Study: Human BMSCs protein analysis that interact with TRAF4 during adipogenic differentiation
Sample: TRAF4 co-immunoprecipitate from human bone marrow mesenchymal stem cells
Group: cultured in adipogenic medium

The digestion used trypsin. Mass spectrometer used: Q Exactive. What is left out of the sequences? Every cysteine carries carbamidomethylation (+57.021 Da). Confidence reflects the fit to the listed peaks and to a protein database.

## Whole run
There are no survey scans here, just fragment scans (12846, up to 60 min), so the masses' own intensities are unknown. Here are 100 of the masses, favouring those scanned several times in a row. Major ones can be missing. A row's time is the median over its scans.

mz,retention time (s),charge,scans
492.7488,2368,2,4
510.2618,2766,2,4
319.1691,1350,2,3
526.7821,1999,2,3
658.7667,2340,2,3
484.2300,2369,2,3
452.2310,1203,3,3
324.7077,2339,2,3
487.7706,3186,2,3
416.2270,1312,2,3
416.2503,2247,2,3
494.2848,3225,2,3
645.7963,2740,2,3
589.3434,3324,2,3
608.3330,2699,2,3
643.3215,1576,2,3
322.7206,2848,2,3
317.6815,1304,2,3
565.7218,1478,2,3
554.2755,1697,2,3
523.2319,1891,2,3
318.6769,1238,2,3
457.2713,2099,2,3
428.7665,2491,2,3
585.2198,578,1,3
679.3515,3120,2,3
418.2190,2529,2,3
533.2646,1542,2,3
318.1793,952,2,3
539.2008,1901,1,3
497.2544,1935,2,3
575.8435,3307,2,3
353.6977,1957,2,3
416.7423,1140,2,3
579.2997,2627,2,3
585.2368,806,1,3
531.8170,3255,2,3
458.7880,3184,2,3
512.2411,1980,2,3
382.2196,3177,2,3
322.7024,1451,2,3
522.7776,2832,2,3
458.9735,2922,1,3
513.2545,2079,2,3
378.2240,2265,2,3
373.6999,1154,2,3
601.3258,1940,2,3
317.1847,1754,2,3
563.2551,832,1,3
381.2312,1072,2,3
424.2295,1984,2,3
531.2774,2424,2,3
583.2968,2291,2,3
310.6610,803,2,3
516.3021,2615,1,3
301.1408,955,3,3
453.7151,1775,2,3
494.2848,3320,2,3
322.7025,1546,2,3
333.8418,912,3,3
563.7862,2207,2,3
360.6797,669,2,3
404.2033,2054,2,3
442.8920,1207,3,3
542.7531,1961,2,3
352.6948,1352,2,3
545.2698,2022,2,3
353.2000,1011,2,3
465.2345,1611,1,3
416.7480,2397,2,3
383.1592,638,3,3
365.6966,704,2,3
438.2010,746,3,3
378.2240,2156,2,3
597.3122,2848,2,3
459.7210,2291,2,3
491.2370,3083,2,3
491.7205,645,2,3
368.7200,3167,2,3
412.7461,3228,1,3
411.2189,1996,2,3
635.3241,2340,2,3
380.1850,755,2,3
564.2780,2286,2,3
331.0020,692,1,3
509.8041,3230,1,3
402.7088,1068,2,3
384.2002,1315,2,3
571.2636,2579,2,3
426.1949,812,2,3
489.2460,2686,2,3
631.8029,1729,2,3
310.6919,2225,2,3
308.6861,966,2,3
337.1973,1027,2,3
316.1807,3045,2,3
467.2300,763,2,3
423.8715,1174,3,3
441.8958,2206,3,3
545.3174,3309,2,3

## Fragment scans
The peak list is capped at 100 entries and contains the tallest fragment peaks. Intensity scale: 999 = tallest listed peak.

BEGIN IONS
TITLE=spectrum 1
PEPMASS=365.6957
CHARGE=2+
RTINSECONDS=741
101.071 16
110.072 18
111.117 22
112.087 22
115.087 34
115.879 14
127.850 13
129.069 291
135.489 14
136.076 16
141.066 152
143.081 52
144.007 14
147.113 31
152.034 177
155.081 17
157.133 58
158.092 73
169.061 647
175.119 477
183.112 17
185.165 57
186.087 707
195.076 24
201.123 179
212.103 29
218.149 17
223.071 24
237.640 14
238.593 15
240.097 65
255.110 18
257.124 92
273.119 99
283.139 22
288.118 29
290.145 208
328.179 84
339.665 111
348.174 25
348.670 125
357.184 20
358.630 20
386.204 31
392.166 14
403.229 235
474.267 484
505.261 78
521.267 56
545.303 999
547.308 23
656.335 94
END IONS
Matched peaks: 101.071 (imm(Q)), 112.087 (imm(R-NH3)), 115.087 (internal-AA-CO), 143.081 (internal-AA), 158.092 (a2), 169.061 (b2-NH3), 175.119 (y1), 186.087 (b2), 237.640 (y4++), 240.097 (b3-NH3), 257.124 (b3), 273.119 (y2-NH3), 290.145 (y2), 328.179 (y6-H2O++), 357.184 (prec-NH3++), 386.204 (y3-NH3), 403.229 (y3), 474.267 (y4), 545.303 (y5), 656.335 (y6-NH3)
Best match: GQAALDR
Confidence: 98%
Alternatives: none
Protein: Large ribosomal subunit protein uL13 (RPL13A, P40429)

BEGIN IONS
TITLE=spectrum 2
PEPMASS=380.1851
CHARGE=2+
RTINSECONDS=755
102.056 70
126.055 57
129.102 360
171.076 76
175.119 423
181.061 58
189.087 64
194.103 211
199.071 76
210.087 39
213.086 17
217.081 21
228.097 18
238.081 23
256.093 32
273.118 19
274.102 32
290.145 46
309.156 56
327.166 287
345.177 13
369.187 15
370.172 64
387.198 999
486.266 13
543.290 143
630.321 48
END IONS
Matched peaks: 102.056 (a1), 175.119 (y1), 189.087 (a2), 199.071 (b2-H2O), 213.086 (internal-PD), 217.081 (b2), 256.093 (b3-H2O), 273.118 (y2-NH3), 274.102 (b3), 290.145 (y2), 369.187 (y3-H2O), 370.172 (y3-NH3), 387.198 (y3), 486.266 (y4), 543.290 (y5), 630.321 (y6)
Best match: ESGVPDR
Confidence: 99%
Alternatives: none
Protein: Immunoglobulin kappa variable 4-1 (IGKV4-1, P06312)

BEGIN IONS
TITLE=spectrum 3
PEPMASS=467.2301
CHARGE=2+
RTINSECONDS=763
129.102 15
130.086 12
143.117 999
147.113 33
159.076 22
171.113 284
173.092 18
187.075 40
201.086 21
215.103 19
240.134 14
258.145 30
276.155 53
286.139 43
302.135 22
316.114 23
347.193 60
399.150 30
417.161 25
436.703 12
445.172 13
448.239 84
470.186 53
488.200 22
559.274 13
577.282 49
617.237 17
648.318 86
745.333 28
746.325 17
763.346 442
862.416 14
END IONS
Matched peaks: 129.102 (y1-H2O), 130.086 (y1-NH3), 143.117 (a2), 147.113 (y1), 171.113 (b2), 173.092 (internal-TA), 201.086 (internal-AE), 215.103 (internal-VD), 258.145 (a3), 276.155 (y2), 286.139 (b3), 302.135 (internal-AET), 316.114 (internal-DAE), 347.193 (y3), 417.161 (internal-DAET), 448.239 (y4), 559.274 (y5-H2O), 577.282 (y5), 648.318 (y6), 745.333 (y7-H2O), 746.325 (y7-NH3), 763.346 (y7), 862.416 (y8)
Best match: AVDAETAEK
Confidence: 99%
Alternatives: none
Protein: Immunoglobulin G-binding protein G (spg, P06654, Streptococcus sp.), a common contaminant

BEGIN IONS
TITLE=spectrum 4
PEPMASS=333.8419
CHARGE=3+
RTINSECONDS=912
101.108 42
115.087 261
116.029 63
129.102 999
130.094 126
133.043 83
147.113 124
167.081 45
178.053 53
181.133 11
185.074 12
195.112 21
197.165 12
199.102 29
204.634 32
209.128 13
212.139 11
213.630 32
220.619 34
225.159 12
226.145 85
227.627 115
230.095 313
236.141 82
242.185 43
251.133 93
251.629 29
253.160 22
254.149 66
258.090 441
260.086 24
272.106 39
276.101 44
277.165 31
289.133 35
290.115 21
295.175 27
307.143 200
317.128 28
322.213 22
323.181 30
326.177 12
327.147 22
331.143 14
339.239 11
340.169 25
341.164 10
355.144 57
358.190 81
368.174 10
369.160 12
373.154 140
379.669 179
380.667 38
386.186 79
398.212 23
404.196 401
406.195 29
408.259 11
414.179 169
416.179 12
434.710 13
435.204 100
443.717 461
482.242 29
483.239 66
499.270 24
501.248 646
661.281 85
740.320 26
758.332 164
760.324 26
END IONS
Matched peaks: 101.108 (imm(K)), 129.102 (y1-H2O), 133.043 (imm(C(cam))), 147.113 (y1), 225.159 (b2-NH3), 242.185 (b2), 289.133 (y2-H2O), 290.115 (y2-NH3), 307.143 (y2), 322.213 (b3-NH3), 331.143 (y5++), 339.239 (b3), 355.144 (internal-PCP), 379.669 (y6++), 386.186 (y3-H2O), 404.196 (y3), 435.204 (y7-NH3++), 443.717 (y7++), 482.242 (b4-NH3), 483.239 (y4-H2O), 499.270 (b4), 501.248 (y4), 661.281 (y5), 758.332 (y6)
Best match: IKPCPPCK
Confidence: 99%
Alternatives: none

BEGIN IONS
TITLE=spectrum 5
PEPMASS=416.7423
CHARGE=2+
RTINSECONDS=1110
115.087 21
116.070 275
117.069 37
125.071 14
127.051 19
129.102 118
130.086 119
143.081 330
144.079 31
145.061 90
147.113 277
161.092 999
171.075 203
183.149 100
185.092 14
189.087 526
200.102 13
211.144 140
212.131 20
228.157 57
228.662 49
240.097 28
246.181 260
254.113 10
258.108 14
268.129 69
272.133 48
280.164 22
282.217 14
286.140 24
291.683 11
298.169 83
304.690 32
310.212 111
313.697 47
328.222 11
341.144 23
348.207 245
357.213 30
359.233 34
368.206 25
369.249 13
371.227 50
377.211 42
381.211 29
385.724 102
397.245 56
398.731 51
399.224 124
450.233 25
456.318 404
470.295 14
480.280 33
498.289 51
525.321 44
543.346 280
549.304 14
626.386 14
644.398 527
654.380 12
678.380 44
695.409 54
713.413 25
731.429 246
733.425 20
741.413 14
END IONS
Matched peaks: 129.102 (y1-H2O), 130.086 (y1-NH3), 147.113 (y1), 161.092 (a2), 171.075 (b2-H2O), 183.149 (internal-PI-CO), 185.092 (internal-SP), 189.087 (b2), 211.144 (internal-PI), 228.662 (y4++), 246.181 (y2), 268.129 (internal-TSP-H2O), 286.140 (internal-TSP), 310.212 (internal-PIV), 313.697 (y6-H2O++), 357.213 (y7-H2O++), 397.245 (internal-SPIV), 399.224 (internal-TSPI), 456.318 (y4), 543.346 (y5), 626.386 (y6-H2O), 644.398 (y6), 713.413 (y7-H2O), 731.429 (y7)
Best match: TSTSPIVK
Confidence: 99%
Alternatives: none

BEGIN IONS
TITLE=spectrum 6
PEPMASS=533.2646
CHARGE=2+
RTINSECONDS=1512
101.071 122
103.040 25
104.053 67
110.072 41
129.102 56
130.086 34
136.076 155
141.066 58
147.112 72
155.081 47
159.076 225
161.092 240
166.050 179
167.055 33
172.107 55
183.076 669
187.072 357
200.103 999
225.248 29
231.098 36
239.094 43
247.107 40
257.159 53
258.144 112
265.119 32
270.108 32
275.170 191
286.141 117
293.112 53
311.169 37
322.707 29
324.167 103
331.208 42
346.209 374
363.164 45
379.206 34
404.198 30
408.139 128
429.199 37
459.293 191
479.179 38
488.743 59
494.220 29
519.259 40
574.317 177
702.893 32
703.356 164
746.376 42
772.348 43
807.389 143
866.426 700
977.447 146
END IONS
Matched peaks: 101.071 (imm(Q)), 129.102 (y1-H2O), 130.086 (y1-NH3), 136.076 (imm(Y)), 147.112 (y1), 172.107 (a2), 183.076 (b2-NH3), 200.103 (b2), 257.159 (y2-H2O), 258.144 (y2-NH3), 265.119 (internal-YE-CO), 275.170 (y2), 293.112 (internal-YE), 346.209 (y3), 363.164 (b3), 408.139 (internal-YED), 429.199 (internal-EDIA), 459.293 (y4), 488.743 (y8-H2O++), 574.317 (y5), 703.356 (y6), 866.426 (y7), 977.447 (y8-NH3)
Best match: AQYEDIAQK
Confidence: 99%
Alternatives: none
Protein: Keratin, type II cytoskeletal 1 (KRT1, P04264) (or a close relative), a common contaminant

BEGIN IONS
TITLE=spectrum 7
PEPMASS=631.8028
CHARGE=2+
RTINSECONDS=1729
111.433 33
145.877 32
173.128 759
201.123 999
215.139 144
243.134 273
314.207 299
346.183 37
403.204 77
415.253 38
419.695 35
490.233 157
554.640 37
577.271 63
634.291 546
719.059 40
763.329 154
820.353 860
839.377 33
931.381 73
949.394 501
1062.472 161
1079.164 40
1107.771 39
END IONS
Matched peaks: 173.128 (a2), 201.123 (b2), 215.139 (internal-LE-CO), 243.134 (internal-LE), 314.207 (b3), 346.183 (y4), 403.204 (y5), 490.233 (y6), 577.271 (y7), 634.291 (y8), 763.329 (y9), 820.353 (y10), 931.381 (y11-H2O), 949.394 (y11), 1062.472 (y12)
Best match: SLLEGEGSSGGGGR
Confidence: 99%
Alternatives: none
Protein: Keratin, type I cytoskeletal 10 (KRT10, P13645) (or a close relative), a common contaminant

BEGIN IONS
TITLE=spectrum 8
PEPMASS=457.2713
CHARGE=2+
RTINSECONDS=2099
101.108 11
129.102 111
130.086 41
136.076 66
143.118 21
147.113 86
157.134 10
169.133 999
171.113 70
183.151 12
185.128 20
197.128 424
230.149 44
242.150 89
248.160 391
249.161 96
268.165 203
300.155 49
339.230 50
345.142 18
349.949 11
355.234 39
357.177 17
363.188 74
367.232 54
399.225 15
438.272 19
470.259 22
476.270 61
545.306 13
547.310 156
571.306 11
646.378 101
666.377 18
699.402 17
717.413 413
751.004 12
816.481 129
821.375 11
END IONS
Matched peaks: 101.108 (imm(K)), 129.102 (y1-H2O), 130.086 (y1-NH3), 143.118 (internal-VA-CO), 147.113 (y1), 157.134 (internal-AL-CO), 169.133 (a2), 171.113 (internal-VA), 185.128 (internal-AL), 197.128 (b2), 230.149 (y2-H2O), 242.150 (internal-AVA), 248.160 (y2), 268.165 (b3), 300.155 (internal-ALD), 355.234 (internal-AVAL), 363.188 (y3), 367.232 (b4), 399.225 (internal-VALD), 438.272 (b5), 476.270 (y4), 547.310 (y5), 646.378 (y6), 666.377 (b7), 699.402 (y7-H2O), 717.413 (y7), 816.481 (y8)
Best match: PVAVALDTK
Confidence: 99%
Alternatives: none
Protein: Pyruvate kinase PKM (PKM, P14618)

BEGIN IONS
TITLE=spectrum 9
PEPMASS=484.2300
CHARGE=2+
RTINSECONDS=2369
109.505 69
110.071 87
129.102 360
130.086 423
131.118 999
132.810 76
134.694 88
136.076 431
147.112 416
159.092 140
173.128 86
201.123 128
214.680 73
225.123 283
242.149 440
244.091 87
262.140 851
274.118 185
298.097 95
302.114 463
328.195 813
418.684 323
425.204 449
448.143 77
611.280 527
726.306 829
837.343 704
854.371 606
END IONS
Matched peaks: 129.102 (y1-H2O), 130.086 (y1-NH3), 136.076 (imm(Y)), 147.112 (y1), 159.092 (imm(W)), 225.123 (b2-NH3), 242.149 (b2), 244.091 (internal-QD), 262.140 (y2), 274.118 (internal-DW-CO), 302.114 (internal-DW), 418.684 (y6-H2O++), 425.204 (y3), 611.280 (y4), 726.306 (y5), 837.343 (y6-NH3), 854.371 (y6)
Best match: IQDWYDK
Confidence: 99%
Alternatives: none
Protein: Keratin, type I cytoskeletal 9 (KRT9, P35527) (or a close relative), a common contaminant

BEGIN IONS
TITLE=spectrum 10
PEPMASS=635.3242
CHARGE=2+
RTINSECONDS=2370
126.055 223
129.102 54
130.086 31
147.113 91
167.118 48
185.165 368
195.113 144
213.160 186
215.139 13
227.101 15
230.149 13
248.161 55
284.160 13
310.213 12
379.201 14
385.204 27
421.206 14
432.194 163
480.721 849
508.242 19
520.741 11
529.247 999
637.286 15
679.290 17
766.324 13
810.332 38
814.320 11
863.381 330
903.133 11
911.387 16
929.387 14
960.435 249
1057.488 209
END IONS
Matched peaks: 129.102 (y1-H2O), 130.086 (y1-NH3), 147.113 (y1), 167.118 (internal-PP-CO), 185.165 (a2), 195.113 (internal-PP), 213.160 (b2), 227.101 (internal-PE), 230.149 (y2-H2O), 248.161 (y2), 310.213 (b3), 379.201 (y3), 421.206 (internal-PPPE), 432.194 (y7++), 480.721 (y8++), 508.242 (y4), 529.247 (y9++), 637.286 (y5), 679.290 (internal-PPPEEE), 766.324 (y6), 863.381 (y7), 960.435 (y8), 1057.488 (y9)
Best match: VLPPPEEEMTK
Confidence: 99%
Alternatives: none

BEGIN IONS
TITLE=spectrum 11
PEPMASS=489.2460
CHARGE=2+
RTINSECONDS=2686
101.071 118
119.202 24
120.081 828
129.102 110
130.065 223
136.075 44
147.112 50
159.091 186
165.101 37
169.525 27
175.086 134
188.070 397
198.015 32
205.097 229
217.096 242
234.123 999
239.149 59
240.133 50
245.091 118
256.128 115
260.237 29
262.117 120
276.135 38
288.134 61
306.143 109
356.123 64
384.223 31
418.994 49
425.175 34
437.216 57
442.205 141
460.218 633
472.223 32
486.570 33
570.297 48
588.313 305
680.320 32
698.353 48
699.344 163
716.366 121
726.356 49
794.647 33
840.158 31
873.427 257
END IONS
Matched peaks: 101.071 (imm(Q)), 120.081 (imm(F)), 159.091 (imm(W)), 205.097 (y1), 234.123 (a2), 245.091 (b2-NH3), 256.128 (internal-PGT), 262.117 (b2), 276.135 (internal-FQ), 288.134 (y2-H2O), 306.143 (y2), 384.223 (internal-KPGT), 442.205 (y4-H2O), 460.218 (y4), 570.297 (y5-H2O), 588.313 (y5), 698.353 (y6-H2O), 699.344 (y6-NH3), 716.366 (y6)
Best match: NFQKPGTW
Confidence: 99%
Alternatives: none
Protein: TNF receptor-associated factor 4 (TRAF4, Q9BUZ4)

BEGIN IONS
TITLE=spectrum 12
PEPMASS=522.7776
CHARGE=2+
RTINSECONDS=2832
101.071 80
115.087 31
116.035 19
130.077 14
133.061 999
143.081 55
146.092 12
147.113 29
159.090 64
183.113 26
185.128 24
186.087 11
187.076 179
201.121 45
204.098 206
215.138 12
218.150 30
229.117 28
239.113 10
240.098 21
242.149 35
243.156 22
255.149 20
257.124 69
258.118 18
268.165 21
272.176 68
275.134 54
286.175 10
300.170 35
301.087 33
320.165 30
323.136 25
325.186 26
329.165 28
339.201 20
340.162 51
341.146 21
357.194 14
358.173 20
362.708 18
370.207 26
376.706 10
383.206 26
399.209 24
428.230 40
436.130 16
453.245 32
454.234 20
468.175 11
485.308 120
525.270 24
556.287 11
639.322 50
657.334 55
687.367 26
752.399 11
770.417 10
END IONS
Matched peaks: 101.071 (imm(Q)), 115.087 (internal-AA-CO), 116.035 (y1-NH3), 133.061 (y1), 143.081 (internal-AA), 159.090 (imm(W)), 185.128 (internal-IA), 186.087 (y2-H2O), 204.098 (y2), 215.138 (internal-TI), 242.149 (internal-IQ), 257.124 (y3-H2O), 268.165 (internal-TIA-H2O), 272.176 (a2), 275.134 (y3), 286.175 (internal-TIA), 300.170 (b2), 340.162 (internal-QQT-H2O), 358.173 (internal-QQT), 370.207 (y4-H2O), 428.230 (b3), 556.287 (b4), 639.322 (b5-H2O), 657.334 (b5), 770.417 (b6)
Best match: WIQQTIAAN
Confidence: 99%
Alternatives: none
Protein: Trypsin (P00761, Sus scrofa), a common contaminant

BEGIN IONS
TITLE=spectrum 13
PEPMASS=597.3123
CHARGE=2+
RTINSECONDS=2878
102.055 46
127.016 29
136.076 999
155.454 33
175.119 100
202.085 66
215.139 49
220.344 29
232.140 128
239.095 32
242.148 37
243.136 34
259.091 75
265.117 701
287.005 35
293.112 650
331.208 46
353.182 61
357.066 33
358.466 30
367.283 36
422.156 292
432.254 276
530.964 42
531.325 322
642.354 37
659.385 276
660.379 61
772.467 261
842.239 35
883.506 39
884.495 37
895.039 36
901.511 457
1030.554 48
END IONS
Matched peaks: 102.055 (imm(E)), 136.076 (imm(Y)), 175.119 (y1), 215.139 (internal-EL-CO), 232.140 (y2), 242.148 (internal-LQ), 243.136 (internal-EL), 259.091 (internal-EE), 265.117 (a2), 293.112 (b2), 331.208 (y3), 422.156 (b3), 432.254 (y4), 531.325 (y5), 642.354 (y6-NH3), 659.385 (y6), 772.467 (y7), 883.506 (y8-H2O), 901.511 (y8), 1030.554 (y9)
Best match: YEELQVTVGR
Confidence: 99%
Alternatives: none
Protein: Keratin, type II cytoskeletal 2 epidermal (KRT2, P35908) (or a close relative), a common contaminant

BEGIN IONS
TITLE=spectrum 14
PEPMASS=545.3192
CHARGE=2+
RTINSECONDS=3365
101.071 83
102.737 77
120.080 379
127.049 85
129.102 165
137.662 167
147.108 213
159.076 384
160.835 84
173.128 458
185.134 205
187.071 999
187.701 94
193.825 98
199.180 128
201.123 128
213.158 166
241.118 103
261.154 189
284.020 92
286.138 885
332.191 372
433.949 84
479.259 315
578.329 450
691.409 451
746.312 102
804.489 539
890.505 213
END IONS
Matched peaks: 120.080 (imm(F)), 129.102 (y1-H2O), 159.076 (a2), 187.071 (b2), 213.158 (internal-VL), 261.154 (y2), 286.138 (b3), 332.191 (y3), 479.259 (y4), 578.329 (y5), 691.409 (y6), 804.489 (y7)
Best match: DAVLLVFANK
Confidence: 99%
Alternatives: none
Protein: ADP-ribosylation factor 1 (ARF1, P84077) (or a close relative)

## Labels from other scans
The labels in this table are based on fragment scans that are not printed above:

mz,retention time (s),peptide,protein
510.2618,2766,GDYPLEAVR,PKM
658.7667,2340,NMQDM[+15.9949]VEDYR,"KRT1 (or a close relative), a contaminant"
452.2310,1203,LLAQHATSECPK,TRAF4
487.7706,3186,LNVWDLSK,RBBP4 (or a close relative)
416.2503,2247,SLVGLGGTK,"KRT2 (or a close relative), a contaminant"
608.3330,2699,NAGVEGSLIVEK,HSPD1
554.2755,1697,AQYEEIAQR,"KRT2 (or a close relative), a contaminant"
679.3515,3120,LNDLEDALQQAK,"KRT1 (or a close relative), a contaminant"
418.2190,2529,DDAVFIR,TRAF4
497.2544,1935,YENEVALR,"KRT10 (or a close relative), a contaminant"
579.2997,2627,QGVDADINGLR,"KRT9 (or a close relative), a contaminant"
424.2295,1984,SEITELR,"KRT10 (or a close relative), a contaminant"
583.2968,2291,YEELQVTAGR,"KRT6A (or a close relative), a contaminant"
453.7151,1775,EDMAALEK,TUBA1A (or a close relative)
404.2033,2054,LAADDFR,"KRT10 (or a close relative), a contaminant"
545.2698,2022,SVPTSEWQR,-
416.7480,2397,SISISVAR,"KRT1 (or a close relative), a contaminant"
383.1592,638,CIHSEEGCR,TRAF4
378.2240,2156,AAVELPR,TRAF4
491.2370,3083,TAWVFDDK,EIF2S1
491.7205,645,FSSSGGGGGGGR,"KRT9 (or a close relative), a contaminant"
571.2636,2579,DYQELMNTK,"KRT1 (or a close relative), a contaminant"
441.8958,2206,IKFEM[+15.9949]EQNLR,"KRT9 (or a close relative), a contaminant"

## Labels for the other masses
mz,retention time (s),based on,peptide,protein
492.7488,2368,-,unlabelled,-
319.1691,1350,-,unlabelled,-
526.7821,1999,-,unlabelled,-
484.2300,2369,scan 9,IQDWYDK,"KRT9 (or a close relative), a contaminant"
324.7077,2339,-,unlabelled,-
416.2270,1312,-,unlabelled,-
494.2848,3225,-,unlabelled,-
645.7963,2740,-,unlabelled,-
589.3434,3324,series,"likely an ethoxylated polymer, in a series with steps of C2H4O",-
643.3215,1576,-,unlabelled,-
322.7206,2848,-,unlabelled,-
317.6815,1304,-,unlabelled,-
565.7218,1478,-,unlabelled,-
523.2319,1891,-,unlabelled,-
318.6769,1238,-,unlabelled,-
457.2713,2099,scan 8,PVAVALDTK,PKM
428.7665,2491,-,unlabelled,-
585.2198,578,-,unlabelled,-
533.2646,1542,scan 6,AQYEDIAQK,"KRT1 (or a close relative), a contaminant"
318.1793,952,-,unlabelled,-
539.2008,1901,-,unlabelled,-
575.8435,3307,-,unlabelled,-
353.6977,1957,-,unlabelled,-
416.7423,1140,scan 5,TSTSPIVK,-
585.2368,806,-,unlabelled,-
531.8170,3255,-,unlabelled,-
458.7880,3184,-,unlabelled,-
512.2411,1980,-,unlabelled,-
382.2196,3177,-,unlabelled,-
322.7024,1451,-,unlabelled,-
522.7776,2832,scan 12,WIQQTIAAN,"Trypsin (P00761) of Sus scrofa, a contaminant"
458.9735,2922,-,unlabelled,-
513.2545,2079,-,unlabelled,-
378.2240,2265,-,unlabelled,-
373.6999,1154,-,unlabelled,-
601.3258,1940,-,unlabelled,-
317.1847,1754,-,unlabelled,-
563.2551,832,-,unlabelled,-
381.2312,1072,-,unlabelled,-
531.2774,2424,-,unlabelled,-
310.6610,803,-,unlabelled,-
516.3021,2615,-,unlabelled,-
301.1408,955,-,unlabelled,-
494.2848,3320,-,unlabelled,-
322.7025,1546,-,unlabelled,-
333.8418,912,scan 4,IKPCPPCK,-
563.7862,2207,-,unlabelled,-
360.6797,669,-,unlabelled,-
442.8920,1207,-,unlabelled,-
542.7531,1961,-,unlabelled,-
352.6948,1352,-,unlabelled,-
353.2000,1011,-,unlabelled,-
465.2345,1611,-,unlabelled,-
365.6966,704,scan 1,GQAALDR,RPL13A
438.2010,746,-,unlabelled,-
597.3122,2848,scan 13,YEELQVTVGR,"KRT2 (or a close relative), a contaminant"
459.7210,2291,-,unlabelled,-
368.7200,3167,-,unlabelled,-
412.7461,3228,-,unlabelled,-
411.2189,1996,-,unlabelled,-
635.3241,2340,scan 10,VLPPPEEEMTK,-
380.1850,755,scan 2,ESGVPDR,IGKV4-1
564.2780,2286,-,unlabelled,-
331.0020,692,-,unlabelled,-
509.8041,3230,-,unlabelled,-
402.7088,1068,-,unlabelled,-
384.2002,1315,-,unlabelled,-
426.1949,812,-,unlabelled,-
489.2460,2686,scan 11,NFQKPGTW,TRAF4
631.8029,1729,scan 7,SLLEGEGSSGGGGR,"KRT10 (or a close relative), a contaminant"
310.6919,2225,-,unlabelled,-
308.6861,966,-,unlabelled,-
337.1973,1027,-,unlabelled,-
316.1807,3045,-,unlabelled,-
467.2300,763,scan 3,AVDAETAEK,"spg of Streptococcus sp., a contaminant"
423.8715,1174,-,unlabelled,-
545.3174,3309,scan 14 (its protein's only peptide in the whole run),DAVLLVFANK,ARF1 (or a close relative) (rests on one peptide)

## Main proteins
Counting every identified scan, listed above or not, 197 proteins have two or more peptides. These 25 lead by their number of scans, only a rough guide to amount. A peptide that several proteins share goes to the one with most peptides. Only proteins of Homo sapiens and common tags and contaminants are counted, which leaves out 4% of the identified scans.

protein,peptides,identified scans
"Keratin, type II cytoskeletal 1 (KRT1, P04264), a common contaminant",37,64
"TNF receptor-associated factor 4 (TRAF4, Q9BUZ4)",32,57
"Keratin, type I cytoskeletal 10 (KRT10, P13645), a common contaminant",30,41
"Pyruvate kinase PKM (PKM, P14618)",26,38
"Keratin, type II cytoskeletal 2 epidermal (KRT2, P35908), a common contaminant",24,37
"Trypsin (P00761, Sus scrofa), a common contaminant",11,29
"Keratin, type I cytoskeletal 9 (KRT9, P35527), a common contaminant",20,27
"Myosin-9 (MYH9, P35579)",23,24
"60 kDa heat shock protein, mitochondrial (HSPD1, P10809)",16,24
"Heterogeneous nuclear ribonucleoprotein M (HNRNPM, P52272)",21,21
"Polyadenylate-binding protein 1 (PABPC1, P11940)",18,20
"Protein transport protein Sec16A (SEC16A, O15027)",19,19
"Multifunctional protein CAD (CAD, P27708)",18,18
"Probable ATP-dependent RNA helicase DDX5 (DDX5, P17844)",14,14
"Myosin-10 (MYH10, P35580)",13,13
"Heterogeneous nuclear ribonucleoprotein U (HNRNPU, Q00839)",12,13
"Keratin, type I cytoskeletal 16 (KRT16, P08779), a common contaminant",12,12
"Nucleolin (NCL, P19338)",11,12
"Keratin, type II cytoskeletal 6A (KRT6A, P02538), a common contaminant",10,12
"Desmoplakin (DSP, P15924)",11,11
"Heterogeneous nuclear ribonucleoprotein K (HNRNPK, P61978)",9,11
"Heat shock cognate 71 kDa protein (HSPA8, P11142)",10,10
"Heterogeneous nuclear ribonucleoprotein Q (SYNCRIP, O60506)",9,10
"Keratin, type II cytoskeletal 5 (KRT5, P13647), a common contaminant",9,10
"Insulin-like growth factor 2 mRNA-binding protein 1 (IGF2BP1, Q9NZI8)",9,10